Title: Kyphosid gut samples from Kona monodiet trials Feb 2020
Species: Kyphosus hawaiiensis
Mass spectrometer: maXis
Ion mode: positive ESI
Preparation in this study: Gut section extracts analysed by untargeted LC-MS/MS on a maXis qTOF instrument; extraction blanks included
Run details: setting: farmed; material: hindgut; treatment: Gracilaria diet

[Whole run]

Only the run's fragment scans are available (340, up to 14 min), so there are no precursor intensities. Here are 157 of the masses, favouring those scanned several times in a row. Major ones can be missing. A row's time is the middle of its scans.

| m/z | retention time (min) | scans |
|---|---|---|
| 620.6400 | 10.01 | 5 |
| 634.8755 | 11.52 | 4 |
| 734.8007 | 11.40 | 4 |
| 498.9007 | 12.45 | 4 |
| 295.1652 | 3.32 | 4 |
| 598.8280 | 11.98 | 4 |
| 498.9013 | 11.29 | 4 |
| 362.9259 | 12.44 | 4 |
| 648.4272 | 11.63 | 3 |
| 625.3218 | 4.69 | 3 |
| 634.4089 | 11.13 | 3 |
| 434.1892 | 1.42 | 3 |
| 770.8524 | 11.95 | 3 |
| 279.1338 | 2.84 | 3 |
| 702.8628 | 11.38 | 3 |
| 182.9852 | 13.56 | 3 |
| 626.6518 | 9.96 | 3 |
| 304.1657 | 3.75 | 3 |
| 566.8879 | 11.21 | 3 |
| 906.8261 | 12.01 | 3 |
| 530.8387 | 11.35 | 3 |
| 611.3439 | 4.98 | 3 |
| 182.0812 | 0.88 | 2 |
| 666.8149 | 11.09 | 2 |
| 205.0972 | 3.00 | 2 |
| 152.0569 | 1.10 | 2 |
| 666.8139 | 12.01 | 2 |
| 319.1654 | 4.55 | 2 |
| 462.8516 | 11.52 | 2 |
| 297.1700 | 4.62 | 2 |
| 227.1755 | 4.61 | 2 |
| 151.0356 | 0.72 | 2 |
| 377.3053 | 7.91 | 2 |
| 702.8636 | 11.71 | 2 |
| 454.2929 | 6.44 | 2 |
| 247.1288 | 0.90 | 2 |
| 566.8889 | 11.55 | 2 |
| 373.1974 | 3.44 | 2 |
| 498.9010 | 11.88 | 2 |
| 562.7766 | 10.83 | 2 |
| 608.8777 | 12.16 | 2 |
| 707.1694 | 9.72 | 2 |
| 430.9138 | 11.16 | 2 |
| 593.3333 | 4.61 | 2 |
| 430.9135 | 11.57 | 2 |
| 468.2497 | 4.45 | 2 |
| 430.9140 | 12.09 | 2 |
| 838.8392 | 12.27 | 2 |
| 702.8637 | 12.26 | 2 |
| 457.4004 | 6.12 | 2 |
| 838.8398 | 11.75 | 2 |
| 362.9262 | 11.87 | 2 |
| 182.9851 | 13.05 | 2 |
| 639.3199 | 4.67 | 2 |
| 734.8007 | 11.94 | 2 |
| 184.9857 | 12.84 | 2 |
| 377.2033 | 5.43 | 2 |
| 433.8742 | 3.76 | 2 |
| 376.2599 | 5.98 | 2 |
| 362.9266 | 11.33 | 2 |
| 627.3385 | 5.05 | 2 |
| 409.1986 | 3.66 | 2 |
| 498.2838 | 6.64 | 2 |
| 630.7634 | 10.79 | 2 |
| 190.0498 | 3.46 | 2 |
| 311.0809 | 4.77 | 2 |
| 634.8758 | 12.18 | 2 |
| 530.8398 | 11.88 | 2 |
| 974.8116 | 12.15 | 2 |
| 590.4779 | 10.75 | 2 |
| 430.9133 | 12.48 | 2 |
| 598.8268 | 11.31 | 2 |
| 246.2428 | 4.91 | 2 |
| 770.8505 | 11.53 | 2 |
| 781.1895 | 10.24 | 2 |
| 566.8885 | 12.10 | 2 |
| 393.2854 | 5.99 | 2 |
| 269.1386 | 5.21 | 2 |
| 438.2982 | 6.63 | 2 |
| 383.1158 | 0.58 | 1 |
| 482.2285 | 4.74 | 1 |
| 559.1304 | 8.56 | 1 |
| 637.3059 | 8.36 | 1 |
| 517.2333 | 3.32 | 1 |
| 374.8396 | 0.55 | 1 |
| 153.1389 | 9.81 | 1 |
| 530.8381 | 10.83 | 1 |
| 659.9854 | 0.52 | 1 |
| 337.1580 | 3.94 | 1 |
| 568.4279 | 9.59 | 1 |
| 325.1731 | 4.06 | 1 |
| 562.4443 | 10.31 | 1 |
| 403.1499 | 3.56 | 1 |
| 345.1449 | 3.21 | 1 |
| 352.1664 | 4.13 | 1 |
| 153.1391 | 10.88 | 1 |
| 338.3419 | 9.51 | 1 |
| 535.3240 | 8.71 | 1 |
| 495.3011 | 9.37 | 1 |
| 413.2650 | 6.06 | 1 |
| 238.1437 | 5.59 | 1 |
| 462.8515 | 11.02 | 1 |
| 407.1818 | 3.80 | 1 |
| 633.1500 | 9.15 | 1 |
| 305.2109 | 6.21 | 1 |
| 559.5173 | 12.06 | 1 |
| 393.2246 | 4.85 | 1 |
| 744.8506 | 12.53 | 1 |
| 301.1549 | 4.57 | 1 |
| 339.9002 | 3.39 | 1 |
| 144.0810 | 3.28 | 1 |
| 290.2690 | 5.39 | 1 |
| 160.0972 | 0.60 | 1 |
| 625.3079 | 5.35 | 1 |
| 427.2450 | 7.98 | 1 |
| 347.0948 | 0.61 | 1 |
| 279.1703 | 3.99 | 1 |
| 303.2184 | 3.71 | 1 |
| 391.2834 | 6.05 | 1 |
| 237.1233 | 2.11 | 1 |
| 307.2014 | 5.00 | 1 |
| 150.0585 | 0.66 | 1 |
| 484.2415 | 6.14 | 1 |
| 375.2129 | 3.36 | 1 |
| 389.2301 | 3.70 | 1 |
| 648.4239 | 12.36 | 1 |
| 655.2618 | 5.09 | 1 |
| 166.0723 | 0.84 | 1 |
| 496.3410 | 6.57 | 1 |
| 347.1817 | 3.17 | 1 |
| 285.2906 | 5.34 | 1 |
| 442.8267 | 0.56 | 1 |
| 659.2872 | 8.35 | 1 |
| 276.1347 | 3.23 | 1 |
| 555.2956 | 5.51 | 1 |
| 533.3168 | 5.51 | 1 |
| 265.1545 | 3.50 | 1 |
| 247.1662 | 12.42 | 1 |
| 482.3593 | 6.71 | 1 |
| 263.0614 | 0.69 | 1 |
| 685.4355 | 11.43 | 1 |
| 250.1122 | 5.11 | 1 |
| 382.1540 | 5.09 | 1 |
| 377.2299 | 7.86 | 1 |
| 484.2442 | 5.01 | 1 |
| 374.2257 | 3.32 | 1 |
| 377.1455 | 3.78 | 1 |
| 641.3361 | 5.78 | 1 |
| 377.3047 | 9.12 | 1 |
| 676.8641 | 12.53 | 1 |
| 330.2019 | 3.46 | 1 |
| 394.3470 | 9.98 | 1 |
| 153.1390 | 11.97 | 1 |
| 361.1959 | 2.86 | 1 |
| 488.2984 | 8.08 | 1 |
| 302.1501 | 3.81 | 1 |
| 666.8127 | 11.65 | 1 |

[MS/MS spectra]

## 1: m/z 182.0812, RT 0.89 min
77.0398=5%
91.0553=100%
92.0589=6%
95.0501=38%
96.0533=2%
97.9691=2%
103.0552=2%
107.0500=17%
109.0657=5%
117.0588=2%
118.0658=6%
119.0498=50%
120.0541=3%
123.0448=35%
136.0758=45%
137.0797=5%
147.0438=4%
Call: [M+H]+ of Tyrosine (C9H11NO3); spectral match. NC(Cc1ccc(O)cc1)C(=O)O Regioisomers cannot be ruled out by MS2. Class: Organic acids and derivatives > Carboxylic acids and derivatives.
Assigned peaks:
- 77.0398 C6H5+ phenyl
- 91.0553 C7H7+ benzyl/tropylium
- 95.0501 C6H7O+ (C3H5NO2 lost)
- 107.0500 C7H7O+ hydroxybenzyl
- 109.0657 C7H9O+ (C2H3NO2 lost)
- 119.0498 C8H7O+ (CH5NO2 lost)
- 123.0448 C7H7O2+ (C2H5NO lost)
- 136.0758 C8H10NO+ tyrosine immonium
- 147.0438 C9H7O2+ (H2O + NH3 lost)

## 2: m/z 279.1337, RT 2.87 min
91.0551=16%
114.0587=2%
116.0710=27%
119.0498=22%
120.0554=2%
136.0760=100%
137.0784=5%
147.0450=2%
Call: C14H18N2O4, seen as [M+H]+. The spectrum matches tyrosyl-proline, C(c1ccc(O)cc1)C(N)C(=O)N1CCCC1C(=O)O (MSI level 2).
Assigned peaks:
- 91.0551 C7H7+ benzyl/tropylium
- 116.0710 C5H10NO2+
- 119.0498 C8H7O+
- 136.0760 C8H10NO+ tyrosine immonium
- 147.0450 C9H7O2+

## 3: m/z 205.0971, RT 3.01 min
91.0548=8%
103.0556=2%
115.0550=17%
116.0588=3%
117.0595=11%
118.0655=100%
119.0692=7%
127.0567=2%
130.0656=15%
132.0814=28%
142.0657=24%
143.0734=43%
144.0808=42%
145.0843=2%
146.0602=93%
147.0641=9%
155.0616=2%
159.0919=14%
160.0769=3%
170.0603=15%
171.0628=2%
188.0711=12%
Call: Putatively Tryptophan (C11H12N2O2, [M+H]+): NC(Cc1c[nH]c2ccccc12)C(=O)O No standard was run, so an isomer is possible. Compound class: Organoheterocyclic compounds / Indoles and derivatives.
Assigned peaks:
- 91.0548 C7H7+
- 115.0550 C9H7+ (C2H6N2O2 lost)
- 118.0655 C8H8N+ (C3H5NO2 lost)
- 130.0656 C9H8N+ indolylmethyl (quinolinium)
- 132.0814 C9H10N+ (C2H3NO2 lost)
- 142.0657 C10H8N+ (CH5NO2 lost)
- 143.0734 C10H9N+•
- 144.0808 C10H10N+ (CH3NO2 lost)
- 146.0602 C9H8NO+ (C2H5NO lost)
- 159.0919 C10H11N2+ tryptophan immonium
- 170.0603 C11H8NO+ (H2O + NH3 lost)
- 188.0711 C11H10NO2+ (NH3 lost)

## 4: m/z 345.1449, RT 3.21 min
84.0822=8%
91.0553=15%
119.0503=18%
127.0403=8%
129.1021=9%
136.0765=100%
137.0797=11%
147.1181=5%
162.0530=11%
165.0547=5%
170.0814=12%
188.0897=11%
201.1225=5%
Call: Tentative: Tyr-Tyr (C18H20N2O5, [M+H]+), c1(O)ccc(CC(N)C(=O)NC(Cc2ccc(O)cc2)C(=O)O)cc1, or a close isomer. Compound class: Carboxylic acids and derivatives.
Assigned peaks:
- 91.0553 C7H7+
- 119.0503 C8H7O+
- 129.1021 C6H13N2O+
- 136.0765 C8H10NO+
- 165.0547 C9H9O3+

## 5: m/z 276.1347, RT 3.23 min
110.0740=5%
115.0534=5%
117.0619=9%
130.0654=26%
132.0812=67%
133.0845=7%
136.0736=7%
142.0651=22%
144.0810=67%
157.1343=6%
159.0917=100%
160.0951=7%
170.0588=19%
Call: Tentatively tryptophylalanine, CC(NC(=O)C(N)Cc1c[nH]c2ccccc12)C(=O)O or a related isomer (C14H17N3O3, [M+H]+). Confidence 0.68. Likely class: Carboxylic acids and derivatives.
Assigned peaks:
- 130.0654 C9H8N+
- 132.0812 C9H10N+
- 142.0651 C10H8N+
- 144.0810 C10H10N+
- 159.0917 C10H11N2+

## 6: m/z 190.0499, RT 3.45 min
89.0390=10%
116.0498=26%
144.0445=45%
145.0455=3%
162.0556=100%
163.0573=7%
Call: [M+H]+ of C10H7NO3, probably Kynurenic acid, O=C(O)c1cc(=O)c2ccccc2[nH]1. Confidence 0.79. Likely class: Quinolines and derivatives.
Assigned peaks:
- 89.0390 C7H5+
- 116.0498 C8H6N+ (C2H2O3 lost)
- 144.0445 C9H6NO+ (CH2O2 lost)
- 162.0556 C9H8NO2+ (CO lost)
Candidates for C10H7NO3 [M+H]+, with the chance of each:
- Kynurenic acid, O=C(O)c1cc(=O)c2ccccc2[nH]1 0.79
- 8-hydroxy-2-quinolinecarboxylic acid, O=C(O)c1ccc2cccc(O)c2n1 0.05
- none of these 0.16

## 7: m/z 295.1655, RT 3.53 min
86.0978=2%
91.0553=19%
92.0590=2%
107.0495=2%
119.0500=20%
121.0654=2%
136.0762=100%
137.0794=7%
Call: H-Tyr-Leu-OH, CC(C)CC(NC(=O)C(N)Cc1ccc(O)cc1)C(=O)O or a close isomer (C15H22N2O4, [M+H]+). Confidence 0.95. Likely class: Carboxylic acids and derivatives.
Assigned peaks:
- 91.0553 C7H7+
- 119.0500 C8H7O+
- 136.0762 C8H10NO+
Candidates for C15H22N2O4 [M+H]+, with the chance of each:
- H-Tyr-Leu-OH, CC(C)CC(NC(=O)C(N)Cc1ccc(O)cc1)C(=O)O 0.41
- H-Tyr-Ile-OH, CCC(C)C(NC(=O)C(N)Cc1ccc(O)cc1)C(=O)O 0.09
- none of these 0.50

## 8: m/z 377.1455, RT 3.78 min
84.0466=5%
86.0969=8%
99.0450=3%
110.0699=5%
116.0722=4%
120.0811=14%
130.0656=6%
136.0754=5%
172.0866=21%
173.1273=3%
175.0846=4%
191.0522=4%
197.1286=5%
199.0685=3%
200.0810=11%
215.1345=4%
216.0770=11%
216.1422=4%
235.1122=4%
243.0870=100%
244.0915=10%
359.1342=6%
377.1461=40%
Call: Tentative: Riboflavin (C17H20N4O6, [M+H]+), Cc1cc2nc3c(=O)[nH]c(=O)nc-3n(CC(O)C(O)C(O)CO)c2cc1C, or a close isomer.
Assigned peaks:
- 99.0450 C5H7O2+
- 172.0866 C10H10N3+
- 200.0810 C8H12N2O4+•
- 216.0770 C11H10N3O2+
- 243.0870 C11H15O6+
- 377.1461 C17H21N4O6+ (precursor)

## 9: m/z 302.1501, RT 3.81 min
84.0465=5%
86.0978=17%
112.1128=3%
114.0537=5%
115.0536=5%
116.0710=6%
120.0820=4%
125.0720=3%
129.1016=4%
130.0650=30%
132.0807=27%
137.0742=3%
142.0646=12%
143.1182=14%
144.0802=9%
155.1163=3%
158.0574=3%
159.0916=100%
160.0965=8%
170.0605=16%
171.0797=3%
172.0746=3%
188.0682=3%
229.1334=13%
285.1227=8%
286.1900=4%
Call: Likely trp-pro, NC(Cc1c[nH]c2ccccc12)C(=O)N1CCCC1C(=O)O or a close isomer (C16H19N3O3, [M+H]+). Confidence 0.77. Likely class: Carboxylic acids and derivatives.
Assigned peaks:
- 116.0710 C5H10NO2+
- 120.0820 C8H10N+
- 130.0650 C9H8N+
- 132.0807 C9H10N+
- 143.1182 C7H15N2O+
- 159.0916 C10H11N2+
- 170.0605 C11H8NO+
- 229.1334 C14H17N2O+ (C2H3NO2 lost)

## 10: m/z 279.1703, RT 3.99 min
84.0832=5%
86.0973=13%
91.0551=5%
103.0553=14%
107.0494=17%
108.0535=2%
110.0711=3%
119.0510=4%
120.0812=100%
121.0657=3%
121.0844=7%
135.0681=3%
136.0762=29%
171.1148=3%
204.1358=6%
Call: Likely H-Ile-Phe, CCC(C)C(N)C(=O)NC(Cc1ccccc1)C(=O)O or a close isomer (C15H22N2O3, [M+H]+). Confidence 0.82. Likely class: Carboxylic acids and derivatives.
Assigned peaks:
- 86.0973 C5H12N+
- 91.0551 C7H7+
- 103.0553 C8H7+
- 107.0494 C7H7O+
- 120.0812 C8H10N+
- 136.0762 C8H10NO+

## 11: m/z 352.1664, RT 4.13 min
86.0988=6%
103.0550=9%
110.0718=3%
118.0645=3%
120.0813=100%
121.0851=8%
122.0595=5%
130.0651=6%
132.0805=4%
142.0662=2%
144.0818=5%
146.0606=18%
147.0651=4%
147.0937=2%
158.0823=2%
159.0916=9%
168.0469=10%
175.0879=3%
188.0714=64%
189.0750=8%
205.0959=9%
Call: C20H21N3O3, [M+H]+: H-phe-trp-oh or an isomer (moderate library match). NC(Cc1ccccc1)C(=O)NC(Cc1c[nH]c2ccccc12)C(=O)O. Class: Organic acids and derivatives / Carboxylic acids and derivatives.
Assigned peaks:
- 103.0550 C8H7+
- 110.0718 C5H8N3+
- 120.0813 C8H10N+
- 130.0651 C9H8N+
- 132.0805 C9H10N+
- 144.0818 C10H10N+
- 146.0606 C9H8NO+
- 159.0916 C10H11N2+
- 175.0879 C10H11N2O+
- 188.0714 C11H10NO2+

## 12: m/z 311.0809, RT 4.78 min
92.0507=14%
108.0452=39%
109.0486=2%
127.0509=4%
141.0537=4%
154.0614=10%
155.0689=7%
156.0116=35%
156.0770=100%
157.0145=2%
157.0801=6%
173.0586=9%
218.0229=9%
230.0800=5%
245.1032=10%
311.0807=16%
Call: [M+H]+ of C12H14N4O4S, probably Sulfadimethoxine, COc1cc(NS(=O)(=O)c2ccc(N)cc2)nc(OC)n1. Confidence 0.79. Likely class: Benzene and substituted derivatives.
Assigned peaks:
- 92.0507 C6H6N+
- 108.0452 C6H6NO+
- 154.0614 C6H8N3O2+
- 156.0116 C6H6NO2S+
- 156.0770 C6H10N3O2+
- 218.0229 C6H8N3O4S+ (C6H7N lost)
- 245.1032 C12H13N4O2+ (H2O2S lost)
- 311.0807 C12H15N4O4S+ (precursor)
Candidates for C12H14N4O4S [M+H]+, with the chance of each:
- Sulfadimethoxine, COc1cc(NS(=O)(=O)c2ccc(N)cc2)nc(OC)n1 0.79
- sulphamoprine, COc1cc(OC)nc(NS(=O)(=O)c2ccc(N)cc2)n1 0.09
- Sulfadoxine, COc1ncnc(NS(=O)(=O)c2ccc(N)cc2)c1OC 0.05
- none of these 0.07

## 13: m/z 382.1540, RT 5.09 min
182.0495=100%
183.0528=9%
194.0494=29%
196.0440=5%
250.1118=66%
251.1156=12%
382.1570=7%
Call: [M+H]+ of C16H23N5O4S, probably CSc1nc(NCC=C(C)C)c2ncn(C3OC(CO)C(O)C3O)c2n1. Confidence 0.75. Likely class: Purine nucleosides.
Assigned peaks:
- 196.0440 C9H10NO2S+
- 382.1570 C16H24N5O4S+ (precursor)
Candidates for C16H23N5O4S [M+H]+, with the chance of each:
- CSc1nc(NCC=C(C)C)c2ncn(C3OC(CO)C(O)C3O)c2n1 0.75
- none of these 0.25

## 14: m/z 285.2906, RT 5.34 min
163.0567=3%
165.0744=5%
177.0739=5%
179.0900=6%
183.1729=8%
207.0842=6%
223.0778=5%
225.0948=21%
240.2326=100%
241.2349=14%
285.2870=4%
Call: Tentatively N-[3-(Dimethylamino)propyl]dodecanamide, CCCCCCCCCCCC(=O)NCCCN(C)C or a related isomer (C17H36N2O, [M+H]+). Confidence 0.56.
Assigned peaks:
- 240.2326 C15H30NO+ (C2H7N lost)
Candidates for C17H36N2O [M+H]+, with the chance of each:
- N-[3-(Dimethylamino)propyl]dodecanamide, CCCCCCCCCCCC(=O)NCCCN(C)C 0.50
- N-[2-(dimethylamino)ethyl]tridecanamide, CCCCCCCCCCCCC(=O)NCCN(C)C 0.12
- N-[3-(ethylamino)propyl]dodecanamide, CCCCCCCCCCCC(=O)NCCCNCC 0.05
- none of these 0.33

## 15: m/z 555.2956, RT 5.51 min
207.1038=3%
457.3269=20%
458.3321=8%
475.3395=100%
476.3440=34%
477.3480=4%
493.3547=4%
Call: Tentatively CC(CCCC(C)(O)COS(=O)(=O)O)C1CCC2C3C(O)CC4CC(O)CCC4(C)C3CC(O)C12C or a related isomer (C27H48O8S, [M+Na]+). Confidence 0.67. Likely class: Steroids and steroid derivatives. This scan alone may not settle the call.
Assigned peaks:
- 475.3395 C27H48NaO5+ (SO3 lost)

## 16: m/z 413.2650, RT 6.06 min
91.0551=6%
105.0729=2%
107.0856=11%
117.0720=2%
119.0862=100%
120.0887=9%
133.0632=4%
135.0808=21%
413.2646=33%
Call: Tentatively 7alpha-hydroxy-3-oxo-5beta-cholan-24-oate, CC(CCC(=O)O)C1CCC2C3C(O)CC4CC(=O)CCC4(C)C3CCC12C or a related isomer (C24H38O4, [M+Na]+). Confidence 0.56.
Assigned peaks:
- 91.0551 C7H7+
- 107.0856 C8H11+
- 119.0862 C9H11+
- 133.0632 C7H10NaO+
- 135.0808 C9H11O+
- 413.2646 C24H38NaO4+ (precursor)
Candidates for C24H38O4 [M+Na]+, with the chance of each:
- 7alpha-hydroxy-3-oxo-5beta-cholan-24-oate, CC(CCC(=O)O)C1CCC2C3C(O)CC4CC(=O)CCC4(C)C3CCC12C 0.26
- CC(CCC(=O)O)C1CCC2C3CC(=O)C4CC(O)CCC4(C)C3CCC12C 0.17
- Apocholic acid, CC(CCC(=O)O)C1CCC2=C3CCC4CC(O)CCC4(C)C3CC(O)C21C 0.13
- 3beta-Hydroxy-11-oxo-5beta-cholan-24-oic Acid, CC(CCC(=O)O)C1CCC2C3CCC4CC(O)CCC4(C)C3C(=O)CC12C 0.07
- none of these 0.37

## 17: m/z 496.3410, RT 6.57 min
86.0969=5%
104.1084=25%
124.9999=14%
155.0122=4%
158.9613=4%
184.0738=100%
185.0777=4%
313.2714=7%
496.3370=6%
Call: lysophosphatidylcholine; LPC 16:0; C24H50NO7P; [M+H]+.
Assigned peaks:
- 86.0969 C5H12N+
- 124.9999 C2H6O4P+
- 184.0738 C5H15NO4P+
- 496.3370 C24H51NO7P+ (precursor)

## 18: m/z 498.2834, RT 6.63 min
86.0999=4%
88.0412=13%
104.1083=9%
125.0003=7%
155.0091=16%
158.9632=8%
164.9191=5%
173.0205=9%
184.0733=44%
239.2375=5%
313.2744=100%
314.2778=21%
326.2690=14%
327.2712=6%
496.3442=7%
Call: Tentatively the lipid LPS 16:0 (C22H44NO9P, [M+H]+). Confidence 0.68.
Assigned peaks:
- 104.1083 C5H14NO+
- 125.0003 C2H6O4P+
- 184.0733 C5H15NO4P+
- 239.2375 C16H31O+
- 313.2744 C19H37O3+
- 326.2690 C19H36NO3+

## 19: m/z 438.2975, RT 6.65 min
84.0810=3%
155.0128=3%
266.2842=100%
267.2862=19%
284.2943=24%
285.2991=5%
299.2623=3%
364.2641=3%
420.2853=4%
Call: [M+H]+ of LPE O-16:1, C21H44NO6P; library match, given at the level the spectrum supports. Double-bond position and branching are not determined. (ether lysophosphatidylethanolamine).
Assigned peaks:
- 84.0810 C5H10N+
- 266.2842 C18H36N+
- 284.2943 C18H38NO+

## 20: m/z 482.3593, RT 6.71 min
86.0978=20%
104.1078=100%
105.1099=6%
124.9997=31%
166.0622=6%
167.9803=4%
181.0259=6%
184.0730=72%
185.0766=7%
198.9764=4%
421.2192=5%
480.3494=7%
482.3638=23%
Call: Probably LPC O-16:0, C24H52NO6P, as [M+H]+. Confidence 0.74.
Assigned peaks:
- 104.1078 C5H14NO+
- 124.9997 C2H6O4P+
- 181.0259 C5H10O5P+
- 184.0730 C5H15NO4P+
- 482.3638 C24H53NO6P+ (precursor)

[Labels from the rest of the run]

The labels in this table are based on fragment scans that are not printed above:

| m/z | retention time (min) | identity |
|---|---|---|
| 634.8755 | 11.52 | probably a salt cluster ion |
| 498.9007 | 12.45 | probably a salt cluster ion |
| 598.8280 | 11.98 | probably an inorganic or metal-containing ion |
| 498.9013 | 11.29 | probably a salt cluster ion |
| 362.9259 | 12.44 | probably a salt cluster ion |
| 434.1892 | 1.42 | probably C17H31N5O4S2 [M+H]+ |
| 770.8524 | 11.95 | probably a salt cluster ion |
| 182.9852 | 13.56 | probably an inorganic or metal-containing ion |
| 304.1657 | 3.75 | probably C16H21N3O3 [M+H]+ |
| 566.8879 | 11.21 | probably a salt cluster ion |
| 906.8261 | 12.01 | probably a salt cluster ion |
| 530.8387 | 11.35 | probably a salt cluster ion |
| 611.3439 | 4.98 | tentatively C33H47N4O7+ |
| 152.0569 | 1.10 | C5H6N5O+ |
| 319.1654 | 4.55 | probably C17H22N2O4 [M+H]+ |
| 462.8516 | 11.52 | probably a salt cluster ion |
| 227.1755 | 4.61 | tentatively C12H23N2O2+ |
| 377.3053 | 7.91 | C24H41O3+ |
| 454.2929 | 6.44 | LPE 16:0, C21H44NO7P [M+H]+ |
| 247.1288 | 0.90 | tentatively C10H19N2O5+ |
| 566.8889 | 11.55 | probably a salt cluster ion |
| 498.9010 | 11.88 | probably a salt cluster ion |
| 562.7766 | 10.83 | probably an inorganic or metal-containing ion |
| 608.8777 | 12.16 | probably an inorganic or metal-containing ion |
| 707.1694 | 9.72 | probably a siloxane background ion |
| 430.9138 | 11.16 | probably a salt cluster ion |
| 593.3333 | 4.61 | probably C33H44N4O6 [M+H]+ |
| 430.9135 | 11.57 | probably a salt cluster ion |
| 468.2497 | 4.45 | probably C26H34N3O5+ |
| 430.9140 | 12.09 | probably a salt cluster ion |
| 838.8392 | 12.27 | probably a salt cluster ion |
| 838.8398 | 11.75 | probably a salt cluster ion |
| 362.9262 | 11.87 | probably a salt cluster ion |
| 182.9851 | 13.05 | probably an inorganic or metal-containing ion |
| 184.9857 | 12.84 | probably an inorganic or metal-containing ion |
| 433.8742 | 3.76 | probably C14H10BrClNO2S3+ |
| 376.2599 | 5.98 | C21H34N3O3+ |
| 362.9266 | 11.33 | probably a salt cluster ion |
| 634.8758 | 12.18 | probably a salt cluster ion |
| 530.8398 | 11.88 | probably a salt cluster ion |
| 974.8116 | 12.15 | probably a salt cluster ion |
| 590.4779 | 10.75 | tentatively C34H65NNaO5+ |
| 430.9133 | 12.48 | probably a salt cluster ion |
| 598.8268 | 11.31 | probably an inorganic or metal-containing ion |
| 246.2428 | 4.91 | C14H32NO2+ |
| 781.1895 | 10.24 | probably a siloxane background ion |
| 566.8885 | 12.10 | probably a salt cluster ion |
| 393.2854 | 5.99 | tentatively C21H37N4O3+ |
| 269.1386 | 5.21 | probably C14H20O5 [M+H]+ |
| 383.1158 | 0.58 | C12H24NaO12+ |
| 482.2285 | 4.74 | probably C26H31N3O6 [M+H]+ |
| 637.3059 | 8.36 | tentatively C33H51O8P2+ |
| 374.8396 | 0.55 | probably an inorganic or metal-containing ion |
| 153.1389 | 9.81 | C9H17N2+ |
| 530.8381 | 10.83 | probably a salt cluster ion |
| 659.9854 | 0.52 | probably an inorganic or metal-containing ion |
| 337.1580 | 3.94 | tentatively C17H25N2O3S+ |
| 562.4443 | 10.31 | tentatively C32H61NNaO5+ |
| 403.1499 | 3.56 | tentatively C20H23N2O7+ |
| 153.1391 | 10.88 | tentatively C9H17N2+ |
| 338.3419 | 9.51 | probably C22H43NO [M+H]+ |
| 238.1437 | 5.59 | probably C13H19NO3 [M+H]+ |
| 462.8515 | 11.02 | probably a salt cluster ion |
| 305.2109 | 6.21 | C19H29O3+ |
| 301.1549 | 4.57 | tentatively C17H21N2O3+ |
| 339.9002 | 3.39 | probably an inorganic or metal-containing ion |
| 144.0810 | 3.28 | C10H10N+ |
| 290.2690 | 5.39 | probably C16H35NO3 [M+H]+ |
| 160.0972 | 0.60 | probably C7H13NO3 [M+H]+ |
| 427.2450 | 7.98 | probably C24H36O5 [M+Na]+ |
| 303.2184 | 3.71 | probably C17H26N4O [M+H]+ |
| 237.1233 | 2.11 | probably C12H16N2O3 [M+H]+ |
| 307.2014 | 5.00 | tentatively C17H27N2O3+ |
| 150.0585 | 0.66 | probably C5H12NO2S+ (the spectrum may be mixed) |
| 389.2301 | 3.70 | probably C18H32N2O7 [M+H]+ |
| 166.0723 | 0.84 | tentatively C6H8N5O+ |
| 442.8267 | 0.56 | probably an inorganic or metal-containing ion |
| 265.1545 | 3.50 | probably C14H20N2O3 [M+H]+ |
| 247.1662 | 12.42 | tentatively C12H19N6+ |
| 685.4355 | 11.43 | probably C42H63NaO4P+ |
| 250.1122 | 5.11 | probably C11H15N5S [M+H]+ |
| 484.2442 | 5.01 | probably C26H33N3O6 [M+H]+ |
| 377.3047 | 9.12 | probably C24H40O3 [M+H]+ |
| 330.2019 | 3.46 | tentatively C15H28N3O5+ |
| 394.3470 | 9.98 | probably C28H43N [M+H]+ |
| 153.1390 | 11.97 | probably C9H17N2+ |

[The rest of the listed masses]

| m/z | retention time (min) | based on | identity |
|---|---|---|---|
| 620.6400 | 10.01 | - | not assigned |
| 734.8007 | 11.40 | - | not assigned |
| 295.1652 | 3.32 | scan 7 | H-Tyr-Leu-OH or an isomer, C15H22N2O4 [M+H]+ |
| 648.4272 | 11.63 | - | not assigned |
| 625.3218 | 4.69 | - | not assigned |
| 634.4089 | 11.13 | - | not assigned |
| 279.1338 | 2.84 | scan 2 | putatively tyrosyl-proline, C14H18N2O4 [M+H]+ |
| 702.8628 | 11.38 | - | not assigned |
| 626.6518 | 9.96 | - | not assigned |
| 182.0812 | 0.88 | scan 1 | putatively Tyrosine, C9H11NO3 [M+H]+ |
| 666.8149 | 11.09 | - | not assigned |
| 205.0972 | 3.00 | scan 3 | putatively Tryptophan, C11H12N2O2 [M+H]+ |
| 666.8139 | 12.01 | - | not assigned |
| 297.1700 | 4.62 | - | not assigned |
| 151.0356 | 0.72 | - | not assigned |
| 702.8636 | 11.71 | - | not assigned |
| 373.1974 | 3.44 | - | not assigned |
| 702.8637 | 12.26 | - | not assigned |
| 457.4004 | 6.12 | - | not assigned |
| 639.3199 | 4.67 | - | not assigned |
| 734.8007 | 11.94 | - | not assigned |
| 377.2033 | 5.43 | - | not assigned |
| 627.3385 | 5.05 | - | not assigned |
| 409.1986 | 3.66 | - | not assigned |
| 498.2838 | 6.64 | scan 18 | tentatively LPS 16:0, C22H44NO9P [M+H]+ |
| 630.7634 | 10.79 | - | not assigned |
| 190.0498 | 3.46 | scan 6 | likely Kynurenic acid, C10H7NO3 [M+H]+ |
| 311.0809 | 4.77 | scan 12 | likely Sulfadimethoxine, C12H14N4O4S [M+H]+, often an added standard |
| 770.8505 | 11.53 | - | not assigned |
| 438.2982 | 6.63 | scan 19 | putatively LPE O-16:1, C21H44NO6P [M+H]+ |
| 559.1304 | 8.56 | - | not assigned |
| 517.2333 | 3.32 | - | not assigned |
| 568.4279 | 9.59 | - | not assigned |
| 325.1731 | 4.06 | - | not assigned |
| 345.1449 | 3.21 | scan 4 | tentatively Tyr-Tyr or an isomer, C18H20N2O5 [M+H]+ |
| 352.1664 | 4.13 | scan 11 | tentatively H-phe-trp-oh or an isomer, C20H21N3O3 [M+H]+ |
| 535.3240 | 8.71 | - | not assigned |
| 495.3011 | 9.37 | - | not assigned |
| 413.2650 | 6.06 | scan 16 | tentatively 7alpha-hydroxy-3-oxo-5beta-cholan-24-oate or an isomer, C24H38O4 [M+Na]+ |
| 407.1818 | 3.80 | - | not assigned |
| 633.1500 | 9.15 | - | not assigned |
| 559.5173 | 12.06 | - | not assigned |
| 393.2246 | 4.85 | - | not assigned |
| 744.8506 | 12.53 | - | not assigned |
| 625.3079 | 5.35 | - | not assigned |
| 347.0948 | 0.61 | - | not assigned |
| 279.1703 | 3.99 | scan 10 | likely H-Ile-Phe or an isomer, C15H22N2O3 [M+H]+ |
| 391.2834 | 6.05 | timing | probably [M+H]+ of the molecule that gives 413.2650 (tentatively 7alpha-hydroxy-3-oxo-5beta-cholan-24-oate or an isomer) |
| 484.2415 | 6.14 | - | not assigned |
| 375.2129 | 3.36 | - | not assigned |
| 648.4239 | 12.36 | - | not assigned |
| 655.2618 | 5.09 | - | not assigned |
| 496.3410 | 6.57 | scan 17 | LPC 16:0, C24H50NO7P [M+H]+ |
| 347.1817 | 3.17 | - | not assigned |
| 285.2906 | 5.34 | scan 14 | tentatively N-[3-(Dimethylamino)propyl]dodecanamide or an isomer, C17H36N2O [M+H]+, usually a lab contaminant |
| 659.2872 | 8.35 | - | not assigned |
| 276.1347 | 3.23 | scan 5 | tentatively tryptophylalanine or an isomer, C14H17N3O3 [M+H]+ |
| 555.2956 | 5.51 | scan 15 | tentatively CC(CCCC(C)(O)COS(=O)(=O)O)C1CCC2C3C(O)CC4CC(O)CCC4(C)C3CC(O)C12C or an isomer, C27H48O8S [M+Na]+ |
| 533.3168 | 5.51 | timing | probably [M+H]+ of the molecule that gives 555.2956 (C27H48O8S) |
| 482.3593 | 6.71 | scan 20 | likely LPC O-16:0, C24H52NO6P [M+H]+ |
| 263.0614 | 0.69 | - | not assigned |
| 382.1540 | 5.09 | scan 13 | likely CSc1nc(NCC=C(C)C)c2ncn(C3OC(CO)C(O)C3O)c2n1, C16H23N5O4S [M+H]+ |
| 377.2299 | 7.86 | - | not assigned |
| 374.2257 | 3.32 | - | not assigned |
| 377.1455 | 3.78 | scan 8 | tentatively Riboflavin or an isomer, C17H20N4O6 [M+H]+ |
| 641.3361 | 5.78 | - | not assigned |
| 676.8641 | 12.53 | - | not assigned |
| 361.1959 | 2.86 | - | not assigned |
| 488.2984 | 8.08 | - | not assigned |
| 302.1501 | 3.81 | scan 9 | likely trp-pro or an isomer, C16H19N3O3 [M+H]+ |
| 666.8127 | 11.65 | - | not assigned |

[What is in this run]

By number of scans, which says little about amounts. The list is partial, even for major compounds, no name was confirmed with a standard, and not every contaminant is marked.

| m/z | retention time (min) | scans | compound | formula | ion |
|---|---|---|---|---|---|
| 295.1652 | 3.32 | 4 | H-Tyr-Leu-OH or an isomer | C15H22N2O4 | [M+H]+ |
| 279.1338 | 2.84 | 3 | putatively tyrosyl-proline | C14H18N2O4 | [M+H]+ |
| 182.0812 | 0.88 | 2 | putatively Tyrosine | C9H11NO3 | [M+H]+ |
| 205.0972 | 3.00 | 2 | putatively Tryptophan | C11H12N2O2 | [M+H]+ |
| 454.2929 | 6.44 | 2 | LPE 16:0 | C21H44NO7P | [M+H]+ |
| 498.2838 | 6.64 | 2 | tentatively LPS 16:0 | C22H44NO9P | [M+H]+ |
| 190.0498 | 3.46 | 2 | likely Kynurenic acid | C10H7NO3 | [M+H]+ |
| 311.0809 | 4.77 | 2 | likely Sulfadimethoxine, often an added standard | C12H14N4O4S | [M+H]+ |
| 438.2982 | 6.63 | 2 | putatively LPE O-16:1 | C21H44NO6P | [M+H]+ |
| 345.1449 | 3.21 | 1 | tentatively Tyr-Tyr or an isomer | C18H20N2O5 | [M+H]+ |
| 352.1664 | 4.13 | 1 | tentatively H-phe-trp-oh or an isomer | C20H21N3O3 | [M+H]+ |
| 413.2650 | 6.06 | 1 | tentatively 7alpha-hydroxy-3-oxo-5beta-cholan-24-oate or an isomer | C24H38O4 | [M+Na]+ |
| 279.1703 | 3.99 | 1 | likely H-Ile-Phe or an isomer | C15H22N2O3 | [M+H]+ |
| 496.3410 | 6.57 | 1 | LPC 16:0 | C24H50NO7P | [M+H]+ |
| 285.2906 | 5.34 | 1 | tentatively N-[3-(Dimethylamino)propyl]dodecanamide or an isomer, usually a lab contaminant | C17H36N2O | [M+H]+ |
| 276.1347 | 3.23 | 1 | tentatively tryptophylalanine or an isomer | C14H17N3O3 | [M+H]+ |
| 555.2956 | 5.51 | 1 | tentatively CC(CCCC(C)(O)COS(=O)(=O)O)C1CCC2C3C(O)CC4CC(O)CCC4(C)C3CC(O)C12C or an isomer | C27H48O8S | [M+Na]+ |
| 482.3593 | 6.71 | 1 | likely LPC O-16:0 | C24H52NO6P | [M+H]+ |
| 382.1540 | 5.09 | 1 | likely CSc1nc(NCC=C(C)C)c2ncn(C3OC(CO)C(O)C3O)c2n1 | C16H23N5O4S | [M+H]+ |
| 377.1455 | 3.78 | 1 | tentatively Riboflavin or an isomer | C17H20N4O6 | [M+H]+ |
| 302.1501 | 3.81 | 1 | likely trp-pro or an isomer | C16H19N3O3 | [M+H]+ |